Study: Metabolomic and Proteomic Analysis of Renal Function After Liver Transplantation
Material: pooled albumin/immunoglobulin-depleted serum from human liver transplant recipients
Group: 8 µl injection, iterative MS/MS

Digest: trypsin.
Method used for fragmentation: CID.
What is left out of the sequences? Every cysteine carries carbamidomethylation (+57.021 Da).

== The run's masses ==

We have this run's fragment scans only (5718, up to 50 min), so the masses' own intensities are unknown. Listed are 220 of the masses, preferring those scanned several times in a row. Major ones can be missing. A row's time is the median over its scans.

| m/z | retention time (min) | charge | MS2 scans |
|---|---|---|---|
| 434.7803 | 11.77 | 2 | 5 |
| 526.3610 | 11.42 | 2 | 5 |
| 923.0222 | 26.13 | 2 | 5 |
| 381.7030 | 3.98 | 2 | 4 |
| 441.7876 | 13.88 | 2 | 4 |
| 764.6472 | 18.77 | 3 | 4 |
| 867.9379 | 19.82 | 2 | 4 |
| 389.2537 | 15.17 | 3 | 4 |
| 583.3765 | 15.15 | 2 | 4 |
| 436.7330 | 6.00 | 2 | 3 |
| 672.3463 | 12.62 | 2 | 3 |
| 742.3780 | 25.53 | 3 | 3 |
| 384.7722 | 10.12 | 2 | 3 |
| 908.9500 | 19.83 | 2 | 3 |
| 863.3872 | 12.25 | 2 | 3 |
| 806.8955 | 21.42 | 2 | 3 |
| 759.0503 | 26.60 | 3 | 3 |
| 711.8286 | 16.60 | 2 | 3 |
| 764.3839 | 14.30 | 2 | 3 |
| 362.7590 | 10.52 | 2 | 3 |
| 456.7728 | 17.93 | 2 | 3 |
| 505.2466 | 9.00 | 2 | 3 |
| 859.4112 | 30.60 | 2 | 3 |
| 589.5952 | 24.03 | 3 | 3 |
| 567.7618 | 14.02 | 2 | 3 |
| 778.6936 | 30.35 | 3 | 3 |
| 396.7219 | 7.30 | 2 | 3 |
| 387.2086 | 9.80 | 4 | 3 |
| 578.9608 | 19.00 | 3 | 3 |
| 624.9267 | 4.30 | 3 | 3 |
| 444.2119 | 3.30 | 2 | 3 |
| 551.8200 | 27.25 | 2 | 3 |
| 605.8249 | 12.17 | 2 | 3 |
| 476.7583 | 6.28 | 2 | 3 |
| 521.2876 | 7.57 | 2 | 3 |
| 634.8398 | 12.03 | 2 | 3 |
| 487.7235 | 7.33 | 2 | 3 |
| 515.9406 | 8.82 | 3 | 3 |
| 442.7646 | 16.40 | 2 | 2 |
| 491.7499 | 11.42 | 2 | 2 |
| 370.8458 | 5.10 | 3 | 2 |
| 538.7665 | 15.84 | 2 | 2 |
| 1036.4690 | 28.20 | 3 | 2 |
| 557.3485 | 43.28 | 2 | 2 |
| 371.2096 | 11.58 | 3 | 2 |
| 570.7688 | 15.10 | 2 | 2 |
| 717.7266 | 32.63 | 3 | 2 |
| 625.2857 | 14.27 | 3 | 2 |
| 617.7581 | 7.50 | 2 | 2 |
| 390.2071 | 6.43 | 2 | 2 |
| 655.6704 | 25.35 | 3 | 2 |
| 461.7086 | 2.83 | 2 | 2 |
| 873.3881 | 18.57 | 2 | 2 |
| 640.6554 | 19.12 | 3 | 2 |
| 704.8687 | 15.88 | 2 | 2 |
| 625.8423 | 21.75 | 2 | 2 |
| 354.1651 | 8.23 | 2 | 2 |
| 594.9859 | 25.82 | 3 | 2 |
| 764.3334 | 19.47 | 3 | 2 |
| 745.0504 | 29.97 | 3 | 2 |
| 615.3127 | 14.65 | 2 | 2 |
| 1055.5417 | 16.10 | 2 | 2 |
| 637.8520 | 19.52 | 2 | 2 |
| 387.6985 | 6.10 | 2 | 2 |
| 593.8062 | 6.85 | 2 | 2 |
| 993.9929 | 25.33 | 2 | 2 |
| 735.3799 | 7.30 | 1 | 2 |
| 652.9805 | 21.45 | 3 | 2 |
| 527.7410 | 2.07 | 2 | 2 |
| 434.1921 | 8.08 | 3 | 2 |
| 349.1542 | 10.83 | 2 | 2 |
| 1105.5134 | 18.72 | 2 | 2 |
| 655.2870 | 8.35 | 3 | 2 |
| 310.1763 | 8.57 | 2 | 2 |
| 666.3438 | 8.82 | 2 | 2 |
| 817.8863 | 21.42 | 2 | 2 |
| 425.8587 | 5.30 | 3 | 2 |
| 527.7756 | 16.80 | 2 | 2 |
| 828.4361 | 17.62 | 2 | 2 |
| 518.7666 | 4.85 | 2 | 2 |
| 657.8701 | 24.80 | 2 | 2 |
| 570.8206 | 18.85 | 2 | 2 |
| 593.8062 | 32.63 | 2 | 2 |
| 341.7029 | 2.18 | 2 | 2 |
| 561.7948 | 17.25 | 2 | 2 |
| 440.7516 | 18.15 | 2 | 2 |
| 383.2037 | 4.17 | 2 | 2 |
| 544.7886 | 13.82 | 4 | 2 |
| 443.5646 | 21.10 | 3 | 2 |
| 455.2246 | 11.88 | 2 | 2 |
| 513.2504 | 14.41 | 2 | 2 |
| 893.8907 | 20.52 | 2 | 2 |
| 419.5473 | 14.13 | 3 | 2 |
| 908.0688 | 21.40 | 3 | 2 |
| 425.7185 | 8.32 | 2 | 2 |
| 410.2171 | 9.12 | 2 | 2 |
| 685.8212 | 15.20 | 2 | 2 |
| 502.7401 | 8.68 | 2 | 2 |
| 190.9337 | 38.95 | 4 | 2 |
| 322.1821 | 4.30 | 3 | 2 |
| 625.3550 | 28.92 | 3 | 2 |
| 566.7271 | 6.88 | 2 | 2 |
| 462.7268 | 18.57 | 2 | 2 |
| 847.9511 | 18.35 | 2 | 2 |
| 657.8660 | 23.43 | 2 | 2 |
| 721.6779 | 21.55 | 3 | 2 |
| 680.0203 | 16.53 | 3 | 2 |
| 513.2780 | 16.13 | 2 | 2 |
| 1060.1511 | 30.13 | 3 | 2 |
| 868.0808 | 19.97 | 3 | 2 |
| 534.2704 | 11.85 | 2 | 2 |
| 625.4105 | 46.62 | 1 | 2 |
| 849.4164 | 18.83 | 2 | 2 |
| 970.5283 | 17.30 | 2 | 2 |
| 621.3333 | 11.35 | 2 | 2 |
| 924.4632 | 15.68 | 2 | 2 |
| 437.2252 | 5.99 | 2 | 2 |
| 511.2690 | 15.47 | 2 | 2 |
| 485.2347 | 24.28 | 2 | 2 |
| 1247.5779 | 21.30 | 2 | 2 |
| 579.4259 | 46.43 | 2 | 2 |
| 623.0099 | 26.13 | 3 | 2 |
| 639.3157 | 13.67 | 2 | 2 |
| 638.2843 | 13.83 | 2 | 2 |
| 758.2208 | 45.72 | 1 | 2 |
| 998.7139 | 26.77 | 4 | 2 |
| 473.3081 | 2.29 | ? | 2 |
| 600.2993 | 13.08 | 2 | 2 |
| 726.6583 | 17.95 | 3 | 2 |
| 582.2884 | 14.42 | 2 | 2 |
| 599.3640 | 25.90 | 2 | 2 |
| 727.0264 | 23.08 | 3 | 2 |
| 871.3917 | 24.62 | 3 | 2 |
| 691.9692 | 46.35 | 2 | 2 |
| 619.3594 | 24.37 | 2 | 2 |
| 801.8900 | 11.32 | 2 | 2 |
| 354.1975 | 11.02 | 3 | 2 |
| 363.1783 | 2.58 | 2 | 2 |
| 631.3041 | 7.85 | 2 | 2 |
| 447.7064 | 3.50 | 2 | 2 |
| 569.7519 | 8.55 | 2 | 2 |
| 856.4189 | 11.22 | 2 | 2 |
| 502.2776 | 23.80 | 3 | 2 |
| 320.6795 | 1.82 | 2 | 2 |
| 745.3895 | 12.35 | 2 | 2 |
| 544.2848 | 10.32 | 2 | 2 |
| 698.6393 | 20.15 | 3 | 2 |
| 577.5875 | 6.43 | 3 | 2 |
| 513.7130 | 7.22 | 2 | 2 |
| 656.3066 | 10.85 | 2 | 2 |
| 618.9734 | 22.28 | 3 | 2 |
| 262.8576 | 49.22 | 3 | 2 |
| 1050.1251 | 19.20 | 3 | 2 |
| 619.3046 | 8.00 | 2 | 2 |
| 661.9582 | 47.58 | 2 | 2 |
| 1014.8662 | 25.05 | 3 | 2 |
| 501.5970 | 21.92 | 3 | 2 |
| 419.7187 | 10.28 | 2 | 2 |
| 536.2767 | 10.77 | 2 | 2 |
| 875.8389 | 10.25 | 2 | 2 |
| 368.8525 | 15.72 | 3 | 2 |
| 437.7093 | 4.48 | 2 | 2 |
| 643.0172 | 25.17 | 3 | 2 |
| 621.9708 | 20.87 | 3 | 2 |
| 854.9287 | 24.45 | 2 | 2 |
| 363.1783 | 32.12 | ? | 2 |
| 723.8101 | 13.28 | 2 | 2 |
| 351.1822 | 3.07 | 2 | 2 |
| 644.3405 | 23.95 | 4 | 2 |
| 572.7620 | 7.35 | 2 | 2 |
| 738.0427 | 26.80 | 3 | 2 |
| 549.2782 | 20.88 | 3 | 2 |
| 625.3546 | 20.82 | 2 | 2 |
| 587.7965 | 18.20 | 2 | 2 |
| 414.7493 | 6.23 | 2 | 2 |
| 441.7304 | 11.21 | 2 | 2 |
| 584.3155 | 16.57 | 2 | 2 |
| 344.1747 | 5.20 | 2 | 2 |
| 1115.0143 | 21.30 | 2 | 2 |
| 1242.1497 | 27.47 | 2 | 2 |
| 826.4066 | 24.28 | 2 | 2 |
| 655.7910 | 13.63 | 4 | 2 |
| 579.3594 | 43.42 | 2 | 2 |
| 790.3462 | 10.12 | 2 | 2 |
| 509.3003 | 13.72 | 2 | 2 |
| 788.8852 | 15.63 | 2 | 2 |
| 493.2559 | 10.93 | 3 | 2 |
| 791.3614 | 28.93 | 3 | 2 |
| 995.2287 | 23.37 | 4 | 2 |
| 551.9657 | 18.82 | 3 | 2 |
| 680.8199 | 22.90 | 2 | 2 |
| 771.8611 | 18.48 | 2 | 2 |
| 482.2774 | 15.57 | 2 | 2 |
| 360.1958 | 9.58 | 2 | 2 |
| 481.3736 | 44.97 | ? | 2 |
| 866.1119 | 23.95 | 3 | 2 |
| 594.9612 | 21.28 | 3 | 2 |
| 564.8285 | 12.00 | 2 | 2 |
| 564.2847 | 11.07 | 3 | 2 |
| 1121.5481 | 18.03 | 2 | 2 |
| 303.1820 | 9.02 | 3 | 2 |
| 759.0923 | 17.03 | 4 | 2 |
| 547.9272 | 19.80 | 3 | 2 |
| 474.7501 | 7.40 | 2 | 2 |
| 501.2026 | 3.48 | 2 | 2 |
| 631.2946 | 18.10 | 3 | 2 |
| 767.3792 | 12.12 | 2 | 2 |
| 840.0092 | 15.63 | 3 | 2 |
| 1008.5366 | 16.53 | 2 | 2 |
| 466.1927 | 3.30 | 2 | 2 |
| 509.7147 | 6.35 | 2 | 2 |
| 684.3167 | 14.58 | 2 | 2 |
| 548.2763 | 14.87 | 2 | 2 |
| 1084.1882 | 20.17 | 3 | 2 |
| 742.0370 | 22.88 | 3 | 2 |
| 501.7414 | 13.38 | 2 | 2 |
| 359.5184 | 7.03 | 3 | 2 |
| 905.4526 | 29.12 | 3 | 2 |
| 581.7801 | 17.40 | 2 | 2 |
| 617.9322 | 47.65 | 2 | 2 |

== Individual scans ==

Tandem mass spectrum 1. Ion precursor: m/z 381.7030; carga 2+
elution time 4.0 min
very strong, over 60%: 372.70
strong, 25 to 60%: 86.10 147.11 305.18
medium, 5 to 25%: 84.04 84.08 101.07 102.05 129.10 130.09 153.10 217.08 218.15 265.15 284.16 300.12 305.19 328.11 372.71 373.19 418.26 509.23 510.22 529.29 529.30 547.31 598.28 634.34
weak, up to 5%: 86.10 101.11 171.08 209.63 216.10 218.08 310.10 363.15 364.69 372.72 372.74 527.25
Fragment ions:
147.11,y1 +K
218.15,y2 +A
305.18,y3 +S
418.26,y4 +L
209.63,y4^2
547.31,y5 +E
634.34,y6 +S
216.10,b2 +QS
129.10,y1-H2O
130.09,y1-NH3
529.30,y5-H2O
265.15,y5-H2O^2
328.11,b3-NH3
527.25,b5-H2O
598.28,b6-H2O
101.07,a1
372.70,prec-H2O^2
373.19,prec-NH3^2
217.08,int. SE
84.04,immonium E-H2O
84.08,immonium K-NH3
86.10,immonium L/I
101.11,immonium K
102.05,immonium E
Call: QSELSAK
Confidence: 0.99
Other possibilities: n/a
Source protein: Apolipoprotein C-I (APOC1, P02654)

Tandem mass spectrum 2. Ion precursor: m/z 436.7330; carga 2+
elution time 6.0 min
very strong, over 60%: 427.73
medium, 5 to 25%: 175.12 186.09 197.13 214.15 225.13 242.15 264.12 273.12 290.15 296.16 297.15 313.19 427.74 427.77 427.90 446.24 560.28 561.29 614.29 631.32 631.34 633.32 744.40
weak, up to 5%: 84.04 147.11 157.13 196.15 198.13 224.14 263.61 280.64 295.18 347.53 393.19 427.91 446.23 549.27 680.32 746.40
Fragment ions:
175.12,y1 +R
290.15,y2 +D
446.24,y4 +GV
560.28,y5 +N
280.64,y5^2
631.32,y6 +A
744.40,y7 +L
242.15,b2 +QL
313.19,b3 +A
273.12,y2-NH3
614.29,y6-NH3
224.14,b2-H2O
225.13,b2-NH3
296.16,b3-NH3
214.15,a2
427.73,prec-H2O^2
186.09,int. AN
84.04,immonium Q-NH3
Call: QLANGVDR
Confidence: 0.99
Other possibilities: n/a
Source protein: Complement C3 (C3, P01024)

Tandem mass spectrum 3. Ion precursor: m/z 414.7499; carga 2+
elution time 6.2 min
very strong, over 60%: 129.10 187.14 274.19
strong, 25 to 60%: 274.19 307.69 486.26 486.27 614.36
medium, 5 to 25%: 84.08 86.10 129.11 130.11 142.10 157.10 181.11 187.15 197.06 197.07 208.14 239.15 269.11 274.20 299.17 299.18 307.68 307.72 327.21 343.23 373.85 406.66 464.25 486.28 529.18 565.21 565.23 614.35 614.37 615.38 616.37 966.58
Fragment ions:
274.19,y2 +VR
486.27,y4 +PD
614.36,y5 +K
307.69,y5^2
343.23,b3 +TIK
299.17,y5-NH3^2
187.14,a2
84.08,immonium K-NH3
86.10,immonium L/I
Call: TIKPDVR
Confidence: 0.80
Other possibilities: n/a
Source protein: Fibronectin (FN1, P02751), if the peptide is right

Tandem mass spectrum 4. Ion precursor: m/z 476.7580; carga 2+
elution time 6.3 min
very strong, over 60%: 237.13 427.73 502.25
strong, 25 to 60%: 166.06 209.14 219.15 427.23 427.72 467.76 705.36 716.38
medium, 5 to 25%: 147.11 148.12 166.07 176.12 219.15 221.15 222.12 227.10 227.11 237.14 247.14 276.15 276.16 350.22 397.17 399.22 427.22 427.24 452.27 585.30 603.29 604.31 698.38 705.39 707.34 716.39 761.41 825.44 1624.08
Fragment ions:
147.11,y1 +K
276.16,y2 +E
502.25,y4 +PE
603.29,y5 +T
716.38,y6 +L
427.23,y7^2 +H
237.13,b2 +VH
350.22,b3 +L
585.30,y5-H2O
698.38,y6-H2O
209.14,a2
467.76,prec-H2O^2
Call: VHLTPEEK
Confidence: 0.99
Other possibilities: n/a
Source protein: Hemoglobin subunit beta (HBB, P68871) (or a close relative)

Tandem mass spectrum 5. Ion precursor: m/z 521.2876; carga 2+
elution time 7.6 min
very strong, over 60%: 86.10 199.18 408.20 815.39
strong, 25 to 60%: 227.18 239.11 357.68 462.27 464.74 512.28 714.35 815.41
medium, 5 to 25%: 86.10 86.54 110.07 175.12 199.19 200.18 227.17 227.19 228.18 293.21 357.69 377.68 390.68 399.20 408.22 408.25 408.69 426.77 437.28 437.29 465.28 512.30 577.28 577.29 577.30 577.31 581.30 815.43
Fragment ions:
175.12,y1 +R
462.27,y4 +SSI
577.29,y5 +D
714.35,y6 +H
357.68,y6^2
815.39,y7 +T
408.20,y7^2
464.74,y8^2 +L
227.18,b2 +IL
465.28,b4 +TH
399.20,y7-H2O^2
199.18,a2
437.29,a4
512.28,prec-H2O^2
239.11,int. TH
86.10,immonium L/I
110.07,immonium H
228.18,b2 isotope
Call: ILTHDSSIR
Confidence: 0.99
Other possibilities: n/a
Source protein: Fibrinogen gamma chain (FGG, P02679)

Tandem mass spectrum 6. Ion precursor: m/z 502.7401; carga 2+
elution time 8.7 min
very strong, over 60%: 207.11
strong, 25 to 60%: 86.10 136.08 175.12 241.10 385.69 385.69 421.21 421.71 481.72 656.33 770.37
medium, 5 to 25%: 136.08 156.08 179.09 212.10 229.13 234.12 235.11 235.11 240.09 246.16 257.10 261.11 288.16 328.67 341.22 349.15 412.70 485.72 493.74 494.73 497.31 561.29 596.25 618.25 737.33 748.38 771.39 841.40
Fragment ions:
175.12,y1 +R
246.16,y2 +A
656.33,y5 +CHL
328.67,y5^2
770.37,y6 +N
385.69,y6^2
841.40,y7 +A
421.21,y7^2
235.11,b2 +YA
349.15,b3 +N
229.13,y2-NH3
412.70,y7-NH3^2
207.11,a2
493.74,prec-H2O^2
86.10,immonium L/I
136.08,immonium Y
Call: YANCHLAR
Confidence: 0.95
Other possibilities: n/a
Source protein: Serotransferrin (TF, P02787)

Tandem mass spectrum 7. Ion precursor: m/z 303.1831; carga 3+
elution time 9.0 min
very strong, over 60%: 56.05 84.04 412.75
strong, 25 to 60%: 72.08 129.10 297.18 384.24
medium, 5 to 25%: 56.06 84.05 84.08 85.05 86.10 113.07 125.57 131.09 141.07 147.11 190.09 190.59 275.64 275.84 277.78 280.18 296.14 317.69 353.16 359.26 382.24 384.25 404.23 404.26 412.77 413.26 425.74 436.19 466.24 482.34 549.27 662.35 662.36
Fragment ions:
147.11,y1 +K
384.24,y7^2
412.75,y8^2 +G
141.07,b2 +T[-18.0106]G
190.09,b4^2 +TH
436.19,b5 +G
549.27,b6 +L
662.36,b7 +L
129.10,y1-H2O
56.05,a1
113.07,a2
297.18,prec-H2O^3
296.14,int. GTH
353.16,int. GTHG
72.08,immonium V
84.08,immonium K-NH3
86.10,immonium L/I
Call: T[-18.0106]GTHGLLVK
Confidence: 0.90
Other possibilities: n/a
Source protein: Alpha-2-macroglobulin (A2M, P01023)

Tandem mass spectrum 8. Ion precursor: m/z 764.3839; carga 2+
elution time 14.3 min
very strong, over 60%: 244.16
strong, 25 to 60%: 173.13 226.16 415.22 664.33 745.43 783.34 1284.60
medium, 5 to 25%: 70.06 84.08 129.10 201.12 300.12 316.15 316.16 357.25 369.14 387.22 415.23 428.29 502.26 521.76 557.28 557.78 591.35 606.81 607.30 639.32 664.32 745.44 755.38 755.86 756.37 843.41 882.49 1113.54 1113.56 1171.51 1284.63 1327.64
Fragment ions:
244.16,y2 +PK
357.25,y3 +L
428.29,y4 +A
591.35,y5 +Y
745.43,y7 +PG
882.49,y8 +H
521.76,y9^2 +C
1113.54,y10 +A
557.28,y10^2
606.81,y11^2 +V
1327.64,y12 +D
664.32,y12^2
201.12,b2 +SI
316.15,b3 +D
415.22,b4 +V
783.34,b7 +ACH
1171.51,b11
1284.60,b12 +L
129.10,y1-H2O
173.13,a2
387.22,a4
755.38,prec-H2O^2
755.86,prec-NH3^2
502.26,int. PGYAL
70.06,immonium P
557.78,y10^2 isotope
Call: SIDVACHPGYALPK
Confidence: 0.99
Other possibilities: n/a
Source protein: Complement factor H (CFH, P08603)

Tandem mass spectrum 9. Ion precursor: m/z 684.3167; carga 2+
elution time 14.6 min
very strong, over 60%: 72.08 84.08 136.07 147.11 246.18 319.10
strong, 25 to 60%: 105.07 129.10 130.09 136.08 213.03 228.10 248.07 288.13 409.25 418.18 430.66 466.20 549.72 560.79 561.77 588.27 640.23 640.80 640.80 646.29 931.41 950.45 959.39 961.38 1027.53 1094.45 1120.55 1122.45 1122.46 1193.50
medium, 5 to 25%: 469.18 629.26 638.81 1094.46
Fragment ions:
147.11,y1 +K
246.18,y2 +V
409.25,y3 +Y
950.45,y8
1120.55,y10 +AV
560.79,y10^2
640.80,y11^2 +C
248.07,b2 +SC
319.10,b3 +A
418.18,b4 +V
640.23,b6 +AE[+21.9819]
959.39,b9 +YGV
1122.46,b10 +Y
129.10,y1-H2O
130.09,y1-NH3
1094.46,a10
72.08,immonium V
84.08,immonium K-NH3
136.07,immonium Y
Call: SCAVAEYGVYVK with a sodium ion in place of a proton (+21.982 Da); the site is not settled
Confidence: 0.90
Other possibilities: n/a
Source protein: Haptoglobin (HP, P00738) (or a close relative)

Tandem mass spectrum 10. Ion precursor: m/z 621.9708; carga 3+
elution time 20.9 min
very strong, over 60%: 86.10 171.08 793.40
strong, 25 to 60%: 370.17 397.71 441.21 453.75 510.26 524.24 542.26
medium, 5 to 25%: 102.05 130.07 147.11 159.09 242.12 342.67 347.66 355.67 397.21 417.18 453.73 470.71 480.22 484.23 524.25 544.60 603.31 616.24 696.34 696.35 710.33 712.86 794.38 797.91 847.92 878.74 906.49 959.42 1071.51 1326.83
Fragment ions:
147.11,y1 +K
510.26,y4 +PHE
696.35,y5 +W
793.40,y6 +P
397.21,y6^2
906.49,y7 +L
453.75,y7^2
171.08,b2 +[+26.0157]-SG
242.12,b3 +A
370.17,b4 +Q
441.21,b5 +A
542.26,b6 +T
1071.51,b10
524.25,b6-H2O
710.33,b7-H2O
417.18,int. WTE
86.10,immonium L/I
102.05,immonium E
159.09,immonium W
Call: [+26.0157]-SGAQATWTELPWPHEK
Confidence: 0.90
Other possibilities: n/a
Source protein: Hemopexin (HPX, P02790)

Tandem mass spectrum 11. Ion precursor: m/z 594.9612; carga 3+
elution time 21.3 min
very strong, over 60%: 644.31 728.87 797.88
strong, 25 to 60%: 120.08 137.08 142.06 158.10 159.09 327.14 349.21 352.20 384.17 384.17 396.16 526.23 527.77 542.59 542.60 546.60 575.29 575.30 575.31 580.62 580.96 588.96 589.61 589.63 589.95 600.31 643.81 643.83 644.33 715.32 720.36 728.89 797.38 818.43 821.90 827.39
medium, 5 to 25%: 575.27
Fragment ions:
349.21,y3 +TTK
575.31,y5 +PE
352.20,y6^2 +K
818.43,y7 +D
600.31,y10^2 +FYA
643.81,y11^2 +S
728.87,y13^2 +GL
821.90,y14^2 +W
327.14,b2 +[+26.0157]-NW
384.17,b3 +G
720.36,y13-NH3^2
644.31,b11-H2O^2
588.96,prec-H2O^3
120.08,immonium F
159.09,immonium W
Call: [+26.0157]-NWGLSFYADKPETTK
Confidence: 0.80
Other possibilities: n/a
Source protein: Alpha-1-acid glycoprotein 2 (ORM2, P19652), if the peptide is right

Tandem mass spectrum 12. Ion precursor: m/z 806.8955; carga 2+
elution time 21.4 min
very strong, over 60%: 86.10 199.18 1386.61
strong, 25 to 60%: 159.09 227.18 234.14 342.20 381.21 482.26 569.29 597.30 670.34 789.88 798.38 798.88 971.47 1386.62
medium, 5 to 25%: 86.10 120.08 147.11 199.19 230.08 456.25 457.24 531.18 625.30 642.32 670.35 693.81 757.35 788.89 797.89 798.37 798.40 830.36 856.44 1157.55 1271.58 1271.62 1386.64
Fragment ions:
147.11,y1 +K
234.14,y2 +S
381.21,y3 +F
482.26,y4 +T
569.29,y5 +S
670.34,y6 +T
856.44,y8 +SV
971.47,y9 +D
1157.55,y10 +W
1271.58,y11 +N
1386.62,y12 +D
693.81,y12^2
227.18,b2 +LL
342.20,b3 +D
456.25,b4 +N
642.32,b5 +W
757.35,b6 +D
625.30,b5-NH3
199.18,a2
797.89,prec-H2O^2
798.38,prec-NH3^2
230.08,int. DN
531.18,int. DNWD
86.10,immonium L/I
120.08,immonium F
159.09,immonium W
798.88,prec-NH3^2 isotope
Call: LLDNWDSVTSTFSK
Confidence: 0.99
Other possibilities: n/a
Source protein: Apolipoprotein A-I (APOA1, P02647)

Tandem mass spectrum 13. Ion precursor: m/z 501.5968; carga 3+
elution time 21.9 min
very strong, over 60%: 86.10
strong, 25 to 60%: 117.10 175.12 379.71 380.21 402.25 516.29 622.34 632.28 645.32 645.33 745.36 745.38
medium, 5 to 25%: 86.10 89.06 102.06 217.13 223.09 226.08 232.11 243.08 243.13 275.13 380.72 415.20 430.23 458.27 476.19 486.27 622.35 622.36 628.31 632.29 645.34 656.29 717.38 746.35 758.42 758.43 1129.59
Fragment ions:
175.12,y1 +R
402.25,y4 +GAV
516.29,y5 +N
645.33,y6 +E
758.42,y7 +L
379.71,y7^2
622.34,y12^2
632.29,b6
745.38,b7 +I
628.31,y6-NH3
1129.59,y11-NH3
232.11,a2
717.38,a7
486.27,int. PFAGI
86.10,immonium L/I
102.06,immonium E
Call: VCPFAGILENGAVR
Confidence: 0.99
Other possibilities: n/a
Source protein: Beta-2-glycoprotein 1 (APOH, P02749)

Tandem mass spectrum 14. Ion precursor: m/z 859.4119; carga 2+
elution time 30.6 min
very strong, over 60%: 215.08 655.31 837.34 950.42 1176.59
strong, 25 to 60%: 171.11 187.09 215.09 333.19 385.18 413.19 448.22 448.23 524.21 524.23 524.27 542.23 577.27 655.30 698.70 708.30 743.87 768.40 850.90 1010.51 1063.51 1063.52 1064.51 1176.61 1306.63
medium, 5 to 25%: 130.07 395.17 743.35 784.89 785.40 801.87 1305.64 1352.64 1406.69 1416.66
Fragment ions:
333.19,y2 +WK
448.22,y3 +D
577.27,y4 +E
708.30,y5 +M
837.34,y6 +E
950.42,y7 +I
1063.51,y8 +L
1176.59,y9 +L
1305.64,y10 +E
1406.69,y11 +T
215.08,b2 +[+26.0157]-MG
413.19,b4 +PT
542.23,b5 +E
655.31,b6 +L
768.40,b7 +L
1010.51,b9 +IE
743.35,y12-H2O^2
743.87,y12-NH3^2
395.17,b4-H2O
524.21,b5-H2O
130.07,a1
187.09,a2
850.90,prec-NH3^2
1064.51,y8 isotope
Call: [+26.0157]-MGPTELLIEMEDWK
Confidence: 0.90
Other possibilities: n/a
Source protein: Fibrinogen beta chain (FGB, P02675)

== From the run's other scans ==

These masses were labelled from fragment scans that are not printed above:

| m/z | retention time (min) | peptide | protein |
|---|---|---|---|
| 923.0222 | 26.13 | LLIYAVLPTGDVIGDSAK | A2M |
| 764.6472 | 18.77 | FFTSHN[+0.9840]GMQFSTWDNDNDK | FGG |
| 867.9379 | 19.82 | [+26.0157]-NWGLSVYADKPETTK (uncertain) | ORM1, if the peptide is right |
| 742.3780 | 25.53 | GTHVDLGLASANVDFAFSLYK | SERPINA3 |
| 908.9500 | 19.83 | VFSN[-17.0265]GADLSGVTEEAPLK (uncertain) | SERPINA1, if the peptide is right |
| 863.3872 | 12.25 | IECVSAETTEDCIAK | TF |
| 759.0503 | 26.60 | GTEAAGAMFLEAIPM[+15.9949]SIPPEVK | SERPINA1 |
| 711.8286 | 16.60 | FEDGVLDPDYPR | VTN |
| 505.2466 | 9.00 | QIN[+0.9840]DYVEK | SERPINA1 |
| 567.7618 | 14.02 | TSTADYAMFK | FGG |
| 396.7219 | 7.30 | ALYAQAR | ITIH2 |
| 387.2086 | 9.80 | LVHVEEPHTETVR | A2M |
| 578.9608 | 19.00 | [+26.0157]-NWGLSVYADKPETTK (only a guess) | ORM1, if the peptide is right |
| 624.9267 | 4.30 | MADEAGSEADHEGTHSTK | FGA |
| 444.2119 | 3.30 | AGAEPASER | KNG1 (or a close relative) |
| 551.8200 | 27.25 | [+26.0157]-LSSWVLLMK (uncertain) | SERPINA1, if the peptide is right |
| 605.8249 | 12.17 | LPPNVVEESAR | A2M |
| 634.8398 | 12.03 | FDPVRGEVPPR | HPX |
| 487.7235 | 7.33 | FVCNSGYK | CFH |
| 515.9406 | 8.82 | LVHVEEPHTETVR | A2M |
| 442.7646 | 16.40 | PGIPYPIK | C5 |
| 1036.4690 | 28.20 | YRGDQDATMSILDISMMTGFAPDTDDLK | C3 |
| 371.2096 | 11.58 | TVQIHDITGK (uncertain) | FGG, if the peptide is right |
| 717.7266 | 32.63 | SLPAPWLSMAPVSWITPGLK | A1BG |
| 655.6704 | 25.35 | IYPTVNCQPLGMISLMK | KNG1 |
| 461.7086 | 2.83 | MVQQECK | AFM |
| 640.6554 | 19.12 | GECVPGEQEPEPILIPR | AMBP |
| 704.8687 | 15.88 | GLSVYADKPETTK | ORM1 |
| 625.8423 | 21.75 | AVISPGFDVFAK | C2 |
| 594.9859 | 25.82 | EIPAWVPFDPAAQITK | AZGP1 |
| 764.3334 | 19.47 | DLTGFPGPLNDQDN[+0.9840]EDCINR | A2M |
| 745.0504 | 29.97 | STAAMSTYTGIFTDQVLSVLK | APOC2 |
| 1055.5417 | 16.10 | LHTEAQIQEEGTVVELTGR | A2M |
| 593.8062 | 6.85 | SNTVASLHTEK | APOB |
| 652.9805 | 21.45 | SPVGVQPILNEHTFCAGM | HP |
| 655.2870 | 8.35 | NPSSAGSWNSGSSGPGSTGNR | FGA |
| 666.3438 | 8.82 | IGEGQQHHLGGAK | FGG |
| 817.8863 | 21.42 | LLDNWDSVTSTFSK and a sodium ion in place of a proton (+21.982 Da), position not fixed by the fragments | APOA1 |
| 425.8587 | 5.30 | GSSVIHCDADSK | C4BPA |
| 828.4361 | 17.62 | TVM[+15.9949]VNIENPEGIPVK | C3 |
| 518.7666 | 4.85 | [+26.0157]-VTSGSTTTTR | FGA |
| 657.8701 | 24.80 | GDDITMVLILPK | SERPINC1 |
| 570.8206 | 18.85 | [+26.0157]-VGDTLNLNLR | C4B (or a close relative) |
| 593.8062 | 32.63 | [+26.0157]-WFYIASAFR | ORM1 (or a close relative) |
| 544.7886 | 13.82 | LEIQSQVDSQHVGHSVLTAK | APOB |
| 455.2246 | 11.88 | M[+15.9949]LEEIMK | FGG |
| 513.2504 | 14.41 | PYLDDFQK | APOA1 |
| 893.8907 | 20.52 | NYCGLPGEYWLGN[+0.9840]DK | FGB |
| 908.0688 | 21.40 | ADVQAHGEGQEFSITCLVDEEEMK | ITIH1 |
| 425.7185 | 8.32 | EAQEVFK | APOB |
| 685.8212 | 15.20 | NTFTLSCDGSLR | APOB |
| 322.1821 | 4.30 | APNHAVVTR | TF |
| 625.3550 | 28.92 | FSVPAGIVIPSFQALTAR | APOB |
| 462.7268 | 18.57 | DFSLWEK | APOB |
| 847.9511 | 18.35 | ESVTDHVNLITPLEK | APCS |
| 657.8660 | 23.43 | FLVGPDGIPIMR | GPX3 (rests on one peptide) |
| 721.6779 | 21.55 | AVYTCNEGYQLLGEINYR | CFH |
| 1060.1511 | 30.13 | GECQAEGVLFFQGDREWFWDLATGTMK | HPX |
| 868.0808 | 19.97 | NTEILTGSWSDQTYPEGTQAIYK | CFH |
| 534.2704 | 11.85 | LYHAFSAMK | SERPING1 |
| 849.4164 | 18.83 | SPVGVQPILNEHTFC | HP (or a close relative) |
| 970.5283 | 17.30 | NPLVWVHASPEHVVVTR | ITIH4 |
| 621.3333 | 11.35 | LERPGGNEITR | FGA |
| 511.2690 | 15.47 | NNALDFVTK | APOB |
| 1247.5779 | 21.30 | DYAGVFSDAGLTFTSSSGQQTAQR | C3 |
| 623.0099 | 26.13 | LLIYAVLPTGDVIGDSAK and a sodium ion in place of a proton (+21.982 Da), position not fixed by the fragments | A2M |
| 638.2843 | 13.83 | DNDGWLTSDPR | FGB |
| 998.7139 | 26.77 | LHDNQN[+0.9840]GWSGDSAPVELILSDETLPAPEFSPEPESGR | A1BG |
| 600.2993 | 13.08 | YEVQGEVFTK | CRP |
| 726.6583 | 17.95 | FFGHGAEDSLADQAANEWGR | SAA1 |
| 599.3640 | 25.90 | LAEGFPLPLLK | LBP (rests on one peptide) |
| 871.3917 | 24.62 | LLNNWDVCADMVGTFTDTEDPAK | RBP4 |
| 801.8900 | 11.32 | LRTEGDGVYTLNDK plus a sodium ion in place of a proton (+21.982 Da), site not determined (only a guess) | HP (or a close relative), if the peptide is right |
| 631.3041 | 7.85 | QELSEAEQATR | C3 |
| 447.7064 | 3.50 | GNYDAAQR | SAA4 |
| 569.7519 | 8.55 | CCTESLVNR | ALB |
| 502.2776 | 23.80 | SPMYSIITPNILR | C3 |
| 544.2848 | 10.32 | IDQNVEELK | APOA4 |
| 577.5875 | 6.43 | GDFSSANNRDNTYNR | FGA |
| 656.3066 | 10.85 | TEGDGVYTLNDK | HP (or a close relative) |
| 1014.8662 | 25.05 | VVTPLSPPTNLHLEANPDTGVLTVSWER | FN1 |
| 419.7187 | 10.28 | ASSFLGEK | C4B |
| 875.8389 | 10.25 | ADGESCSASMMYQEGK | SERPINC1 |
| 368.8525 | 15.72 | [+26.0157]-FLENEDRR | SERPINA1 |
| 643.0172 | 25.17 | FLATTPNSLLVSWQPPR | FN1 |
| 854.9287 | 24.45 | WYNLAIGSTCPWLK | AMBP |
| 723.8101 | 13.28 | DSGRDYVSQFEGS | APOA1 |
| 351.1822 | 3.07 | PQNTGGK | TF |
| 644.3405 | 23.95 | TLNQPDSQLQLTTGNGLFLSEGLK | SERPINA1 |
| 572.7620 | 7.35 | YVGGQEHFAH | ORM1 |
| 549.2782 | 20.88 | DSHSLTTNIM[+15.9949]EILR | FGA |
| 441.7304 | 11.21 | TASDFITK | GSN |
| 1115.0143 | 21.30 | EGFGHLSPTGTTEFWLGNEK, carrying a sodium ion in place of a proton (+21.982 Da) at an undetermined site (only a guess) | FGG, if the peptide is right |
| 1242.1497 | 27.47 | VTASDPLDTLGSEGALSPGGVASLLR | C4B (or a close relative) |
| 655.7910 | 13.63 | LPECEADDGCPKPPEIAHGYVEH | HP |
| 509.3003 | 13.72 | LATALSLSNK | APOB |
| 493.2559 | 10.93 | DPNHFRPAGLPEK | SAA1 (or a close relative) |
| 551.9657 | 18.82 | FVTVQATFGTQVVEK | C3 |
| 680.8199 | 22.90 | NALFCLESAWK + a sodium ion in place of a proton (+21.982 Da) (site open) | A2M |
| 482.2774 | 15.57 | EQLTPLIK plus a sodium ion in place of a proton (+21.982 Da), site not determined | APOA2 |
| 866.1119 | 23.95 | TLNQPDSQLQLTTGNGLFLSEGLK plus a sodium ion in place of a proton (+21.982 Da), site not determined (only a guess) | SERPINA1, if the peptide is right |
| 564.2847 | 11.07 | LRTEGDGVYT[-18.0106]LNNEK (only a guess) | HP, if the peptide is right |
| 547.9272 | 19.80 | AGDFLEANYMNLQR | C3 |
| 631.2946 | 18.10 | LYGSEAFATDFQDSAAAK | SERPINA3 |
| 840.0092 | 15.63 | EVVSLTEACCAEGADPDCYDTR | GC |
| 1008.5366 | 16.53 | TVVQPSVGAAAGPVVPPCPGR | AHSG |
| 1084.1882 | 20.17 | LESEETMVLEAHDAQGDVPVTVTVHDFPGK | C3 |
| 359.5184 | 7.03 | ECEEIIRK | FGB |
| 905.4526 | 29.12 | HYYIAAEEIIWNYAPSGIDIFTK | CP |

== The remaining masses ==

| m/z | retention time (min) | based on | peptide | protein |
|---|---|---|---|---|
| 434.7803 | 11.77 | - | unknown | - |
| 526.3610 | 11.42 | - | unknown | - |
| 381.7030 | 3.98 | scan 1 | QSELSAK | APOC1 |
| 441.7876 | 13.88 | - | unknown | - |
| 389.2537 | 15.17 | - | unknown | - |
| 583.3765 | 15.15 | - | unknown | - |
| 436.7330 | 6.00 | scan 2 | QLANGVDR | C3 |
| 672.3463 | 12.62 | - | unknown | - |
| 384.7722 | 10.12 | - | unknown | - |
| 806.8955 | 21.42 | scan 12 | LLDNWDSVTSTFSK | APOA1 |
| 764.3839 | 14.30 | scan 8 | SIDVACHPGYALPK | CFH |
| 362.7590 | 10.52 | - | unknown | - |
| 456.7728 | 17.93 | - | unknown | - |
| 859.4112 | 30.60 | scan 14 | [+26.0157]-MGPTELLIEMEDWK | FGB |
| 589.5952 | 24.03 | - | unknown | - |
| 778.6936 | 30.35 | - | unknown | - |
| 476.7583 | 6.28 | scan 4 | VHLTPEEK | HBB (or a close relative) |
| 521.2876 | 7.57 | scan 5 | ILTHDSSIR | FGG |
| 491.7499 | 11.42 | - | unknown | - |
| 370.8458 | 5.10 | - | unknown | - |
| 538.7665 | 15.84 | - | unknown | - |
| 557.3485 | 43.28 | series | probably an ethoxylated polymer, one of a series 44.026 Da apart in neutral mass | - |
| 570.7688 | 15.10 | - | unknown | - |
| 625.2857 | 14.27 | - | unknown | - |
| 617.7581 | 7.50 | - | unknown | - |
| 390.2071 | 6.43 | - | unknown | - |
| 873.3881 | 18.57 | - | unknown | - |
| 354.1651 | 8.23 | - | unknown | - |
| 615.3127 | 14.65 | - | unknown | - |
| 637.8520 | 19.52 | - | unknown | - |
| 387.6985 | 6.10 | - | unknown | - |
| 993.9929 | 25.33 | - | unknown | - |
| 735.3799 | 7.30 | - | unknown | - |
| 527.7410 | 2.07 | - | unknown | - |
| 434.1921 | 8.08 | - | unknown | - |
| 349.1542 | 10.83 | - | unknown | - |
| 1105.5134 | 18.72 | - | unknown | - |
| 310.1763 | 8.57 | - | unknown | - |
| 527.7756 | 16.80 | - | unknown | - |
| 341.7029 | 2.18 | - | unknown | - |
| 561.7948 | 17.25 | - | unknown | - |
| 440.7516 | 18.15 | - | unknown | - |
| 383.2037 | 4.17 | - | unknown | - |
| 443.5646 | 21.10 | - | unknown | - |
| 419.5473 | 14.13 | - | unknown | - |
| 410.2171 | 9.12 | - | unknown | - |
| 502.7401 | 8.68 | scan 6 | YANCHLAR | TF |
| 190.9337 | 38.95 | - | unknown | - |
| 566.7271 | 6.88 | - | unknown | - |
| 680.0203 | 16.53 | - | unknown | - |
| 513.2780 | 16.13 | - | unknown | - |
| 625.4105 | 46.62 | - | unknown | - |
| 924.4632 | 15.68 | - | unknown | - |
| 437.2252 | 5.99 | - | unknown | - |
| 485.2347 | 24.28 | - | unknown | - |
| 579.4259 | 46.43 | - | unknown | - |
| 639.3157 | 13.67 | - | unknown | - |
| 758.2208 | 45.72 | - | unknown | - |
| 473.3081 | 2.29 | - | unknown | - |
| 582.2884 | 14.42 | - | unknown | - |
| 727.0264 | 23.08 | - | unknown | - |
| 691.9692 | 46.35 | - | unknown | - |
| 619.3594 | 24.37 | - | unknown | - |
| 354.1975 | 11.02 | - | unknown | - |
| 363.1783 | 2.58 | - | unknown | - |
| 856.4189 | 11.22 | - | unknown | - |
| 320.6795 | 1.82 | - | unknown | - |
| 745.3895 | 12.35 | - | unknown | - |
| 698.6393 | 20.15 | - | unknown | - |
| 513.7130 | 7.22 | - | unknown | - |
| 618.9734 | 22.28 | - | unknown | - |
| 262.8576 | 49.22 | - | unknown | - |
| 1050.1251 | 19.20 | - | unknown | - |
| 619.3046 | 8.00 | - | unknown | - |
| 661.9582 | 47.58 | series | probably an ethoxylated polymer, one of a series 44.026 Da apart in neutral mass | - |
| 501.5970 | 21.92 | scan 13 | VCPFAGILENGAVR | APOH |
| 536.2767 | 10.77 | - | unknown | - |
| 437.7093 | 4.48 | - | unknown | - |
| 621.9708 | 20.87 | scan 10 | [+26.0157]-SGAQATWTELPWPHEK | HPX |
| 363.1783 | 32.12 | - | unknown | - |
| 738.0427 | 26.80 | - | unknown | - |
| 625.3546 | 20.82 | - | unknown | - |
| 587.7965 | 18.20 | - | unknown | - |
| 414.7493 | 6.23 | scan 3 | TIKPDVR (uncertain) | FN1, if the peptide is right |
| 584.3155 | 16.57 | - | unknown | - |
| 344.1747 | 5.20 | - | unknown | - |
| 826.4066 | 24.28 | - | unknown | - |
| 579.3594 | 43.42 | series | probably an ethoxylated polymer, one of a series 44.026 Da apart in neutral mass | - |
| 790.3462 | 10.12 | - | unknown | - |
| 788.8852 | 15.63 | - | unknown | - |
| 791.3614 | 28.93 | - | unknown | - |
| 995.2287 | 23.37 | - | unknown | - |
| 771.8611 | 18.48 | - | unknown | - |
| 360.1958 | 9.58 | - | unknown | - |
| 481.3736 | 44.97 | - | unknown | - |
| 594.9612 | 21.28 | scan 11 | [+26.0157]-NWGLSFYADKPETTK (uncertain) | ORM2, if the peptide is right |
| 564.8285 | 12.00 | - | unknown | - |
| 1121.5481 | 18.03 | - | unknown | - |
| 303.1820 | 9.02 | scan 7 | T[-18.0106]GTHGLLVK | A2M |
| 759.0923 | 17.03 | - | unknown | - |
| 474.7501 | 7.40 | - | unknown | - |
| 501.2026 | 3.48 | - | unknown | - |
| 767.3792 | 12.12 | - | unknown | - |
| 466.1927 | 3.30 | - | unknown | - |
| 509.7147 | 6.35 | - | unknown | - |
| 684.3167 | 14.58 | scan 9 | SCAVAEYGVYVK + a sodium ion in place of a proton (+21.982 Da) (site open) | HP (or a close relative) |
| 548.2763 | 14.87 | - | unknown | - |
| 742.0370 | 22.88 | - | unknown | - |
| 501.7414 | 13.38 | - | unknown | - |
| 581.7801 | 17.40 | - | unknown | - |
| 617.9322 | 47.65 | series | probably an ethoxylated polymer, one of a series 44.026 Da apart in neutral mass | - |

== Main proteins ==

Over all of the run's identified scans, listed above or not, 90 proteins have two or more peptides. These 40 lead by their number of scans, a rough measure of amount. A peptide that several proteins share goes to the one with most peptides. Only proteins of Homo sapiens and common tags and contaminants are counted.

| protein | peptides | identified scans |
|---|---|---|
| Apolipoprotein B-100 (APOB, P04114) | 167 | 207 |
| Complement C3 (C3, P01024) | 107 | 203 |
| Alpha-2-macroglobulin (A2M, P01023) | 93 | 186 |
| Serotransferrin (TF, P02787) | 57 | 125 |
| Alpha-1-antitrypsin (SERPINA1, P01009) | 47 | 108 |
| Complement C4-B (C4B, P0C0L5) | 70 | 101 |
| Fibrinogen gamma chain (FGG, P02679) | 41 | 96 |
| Haptoglobin (HP, P00738) | 40 | 96 |
| Fibrinogen alpha chain (FGA, P02671) | 44 | 88 |
| Fibrinogen beta chain (FGB, P02675) | 35 | 84 |
| Apolipoprotein A-I (APOA1, P02647) | 41 | 78 |
| Complement factor H (CFH, P08603) | 43 | 57 |
| Hemopexin (HPX, P02790) | 22 | 52 |
| Albumin (ALB, P02768) | 36 | 46 |
| Ceruloplasmin (CP, P00450) | 33 | 46 |
| Vitamin D-binding protein (GC, P02774) | 30 | 44 |
| Alpha-1-antichymotrypsin (SERPINA3, P01011) | 24 | 42 |
| Complement factor B (CFB, P00751) | 26 | 38 |
| Inter-alpha-trypsin inhibitor heavy chain H4 (ITIH4, Q14624) | 24 | 37 |
| Antithrombin-III (SERPINC1, P01008) | 21 | 32 |
| Alpha-1-acid glycoprotein 1 (ORM1, P02763) | 12 | 32 |
| Fibronectin (FN1, P02751) | 26 | 31 |
| Complement C5 (C5, P01031) | 26 | 30 |
| Inter-alpha-trypsin inhibitor heavy chain H2 (ITIH2, P19823) | 23 | 29 |
| Plasma protease C1 inhibitor (SERPING1, P05155) | 23 | 28 |
| C4b-binding protein alpha chain (C4BPA, P04003) | 19 | 27 |
| Kininogen-1 (KNG1, P01042) | 18 | 27 |
| Apolipoprotein A-IV (APOA4, P06727) | 20 | 26 |
| Inter-alpha-trypsin inhibitor heavy chain H1 (ITIH1, P19827) | 18 | 26 |
| Alpha-1B-glycoprotein (A1BG, P04217) | 13 | 24 |
| Plasminogen (PLG, P00747) | 18 | 23 |
| Beta-2-glycoprotein 1 (APOH, P02749) | 13 | 22 |
| Hemoglobin subunit beta (HBB, P68871) | 11 | 19 |
| Zinc-alpha-2-glycoprotein (AZGP1, P25311) | 14 | 17 |
| Protein AMBP (AMBP, P02760) | 12 | 17 |
| Prothrombin (F2, P00734) | 12 | 17 |
| Leucine-rich alpha-2-glycoprotein (LRG1, P02750) | 12 | 17 |
| Alpha-2-HS-glycoprotein (AHSG, P02765) | 11 | 17 |
| Apolipoprotein E (APOE, P02649) | 15 | 16 |
| Complement component C9 (C9, P02748) | 13 | 15 |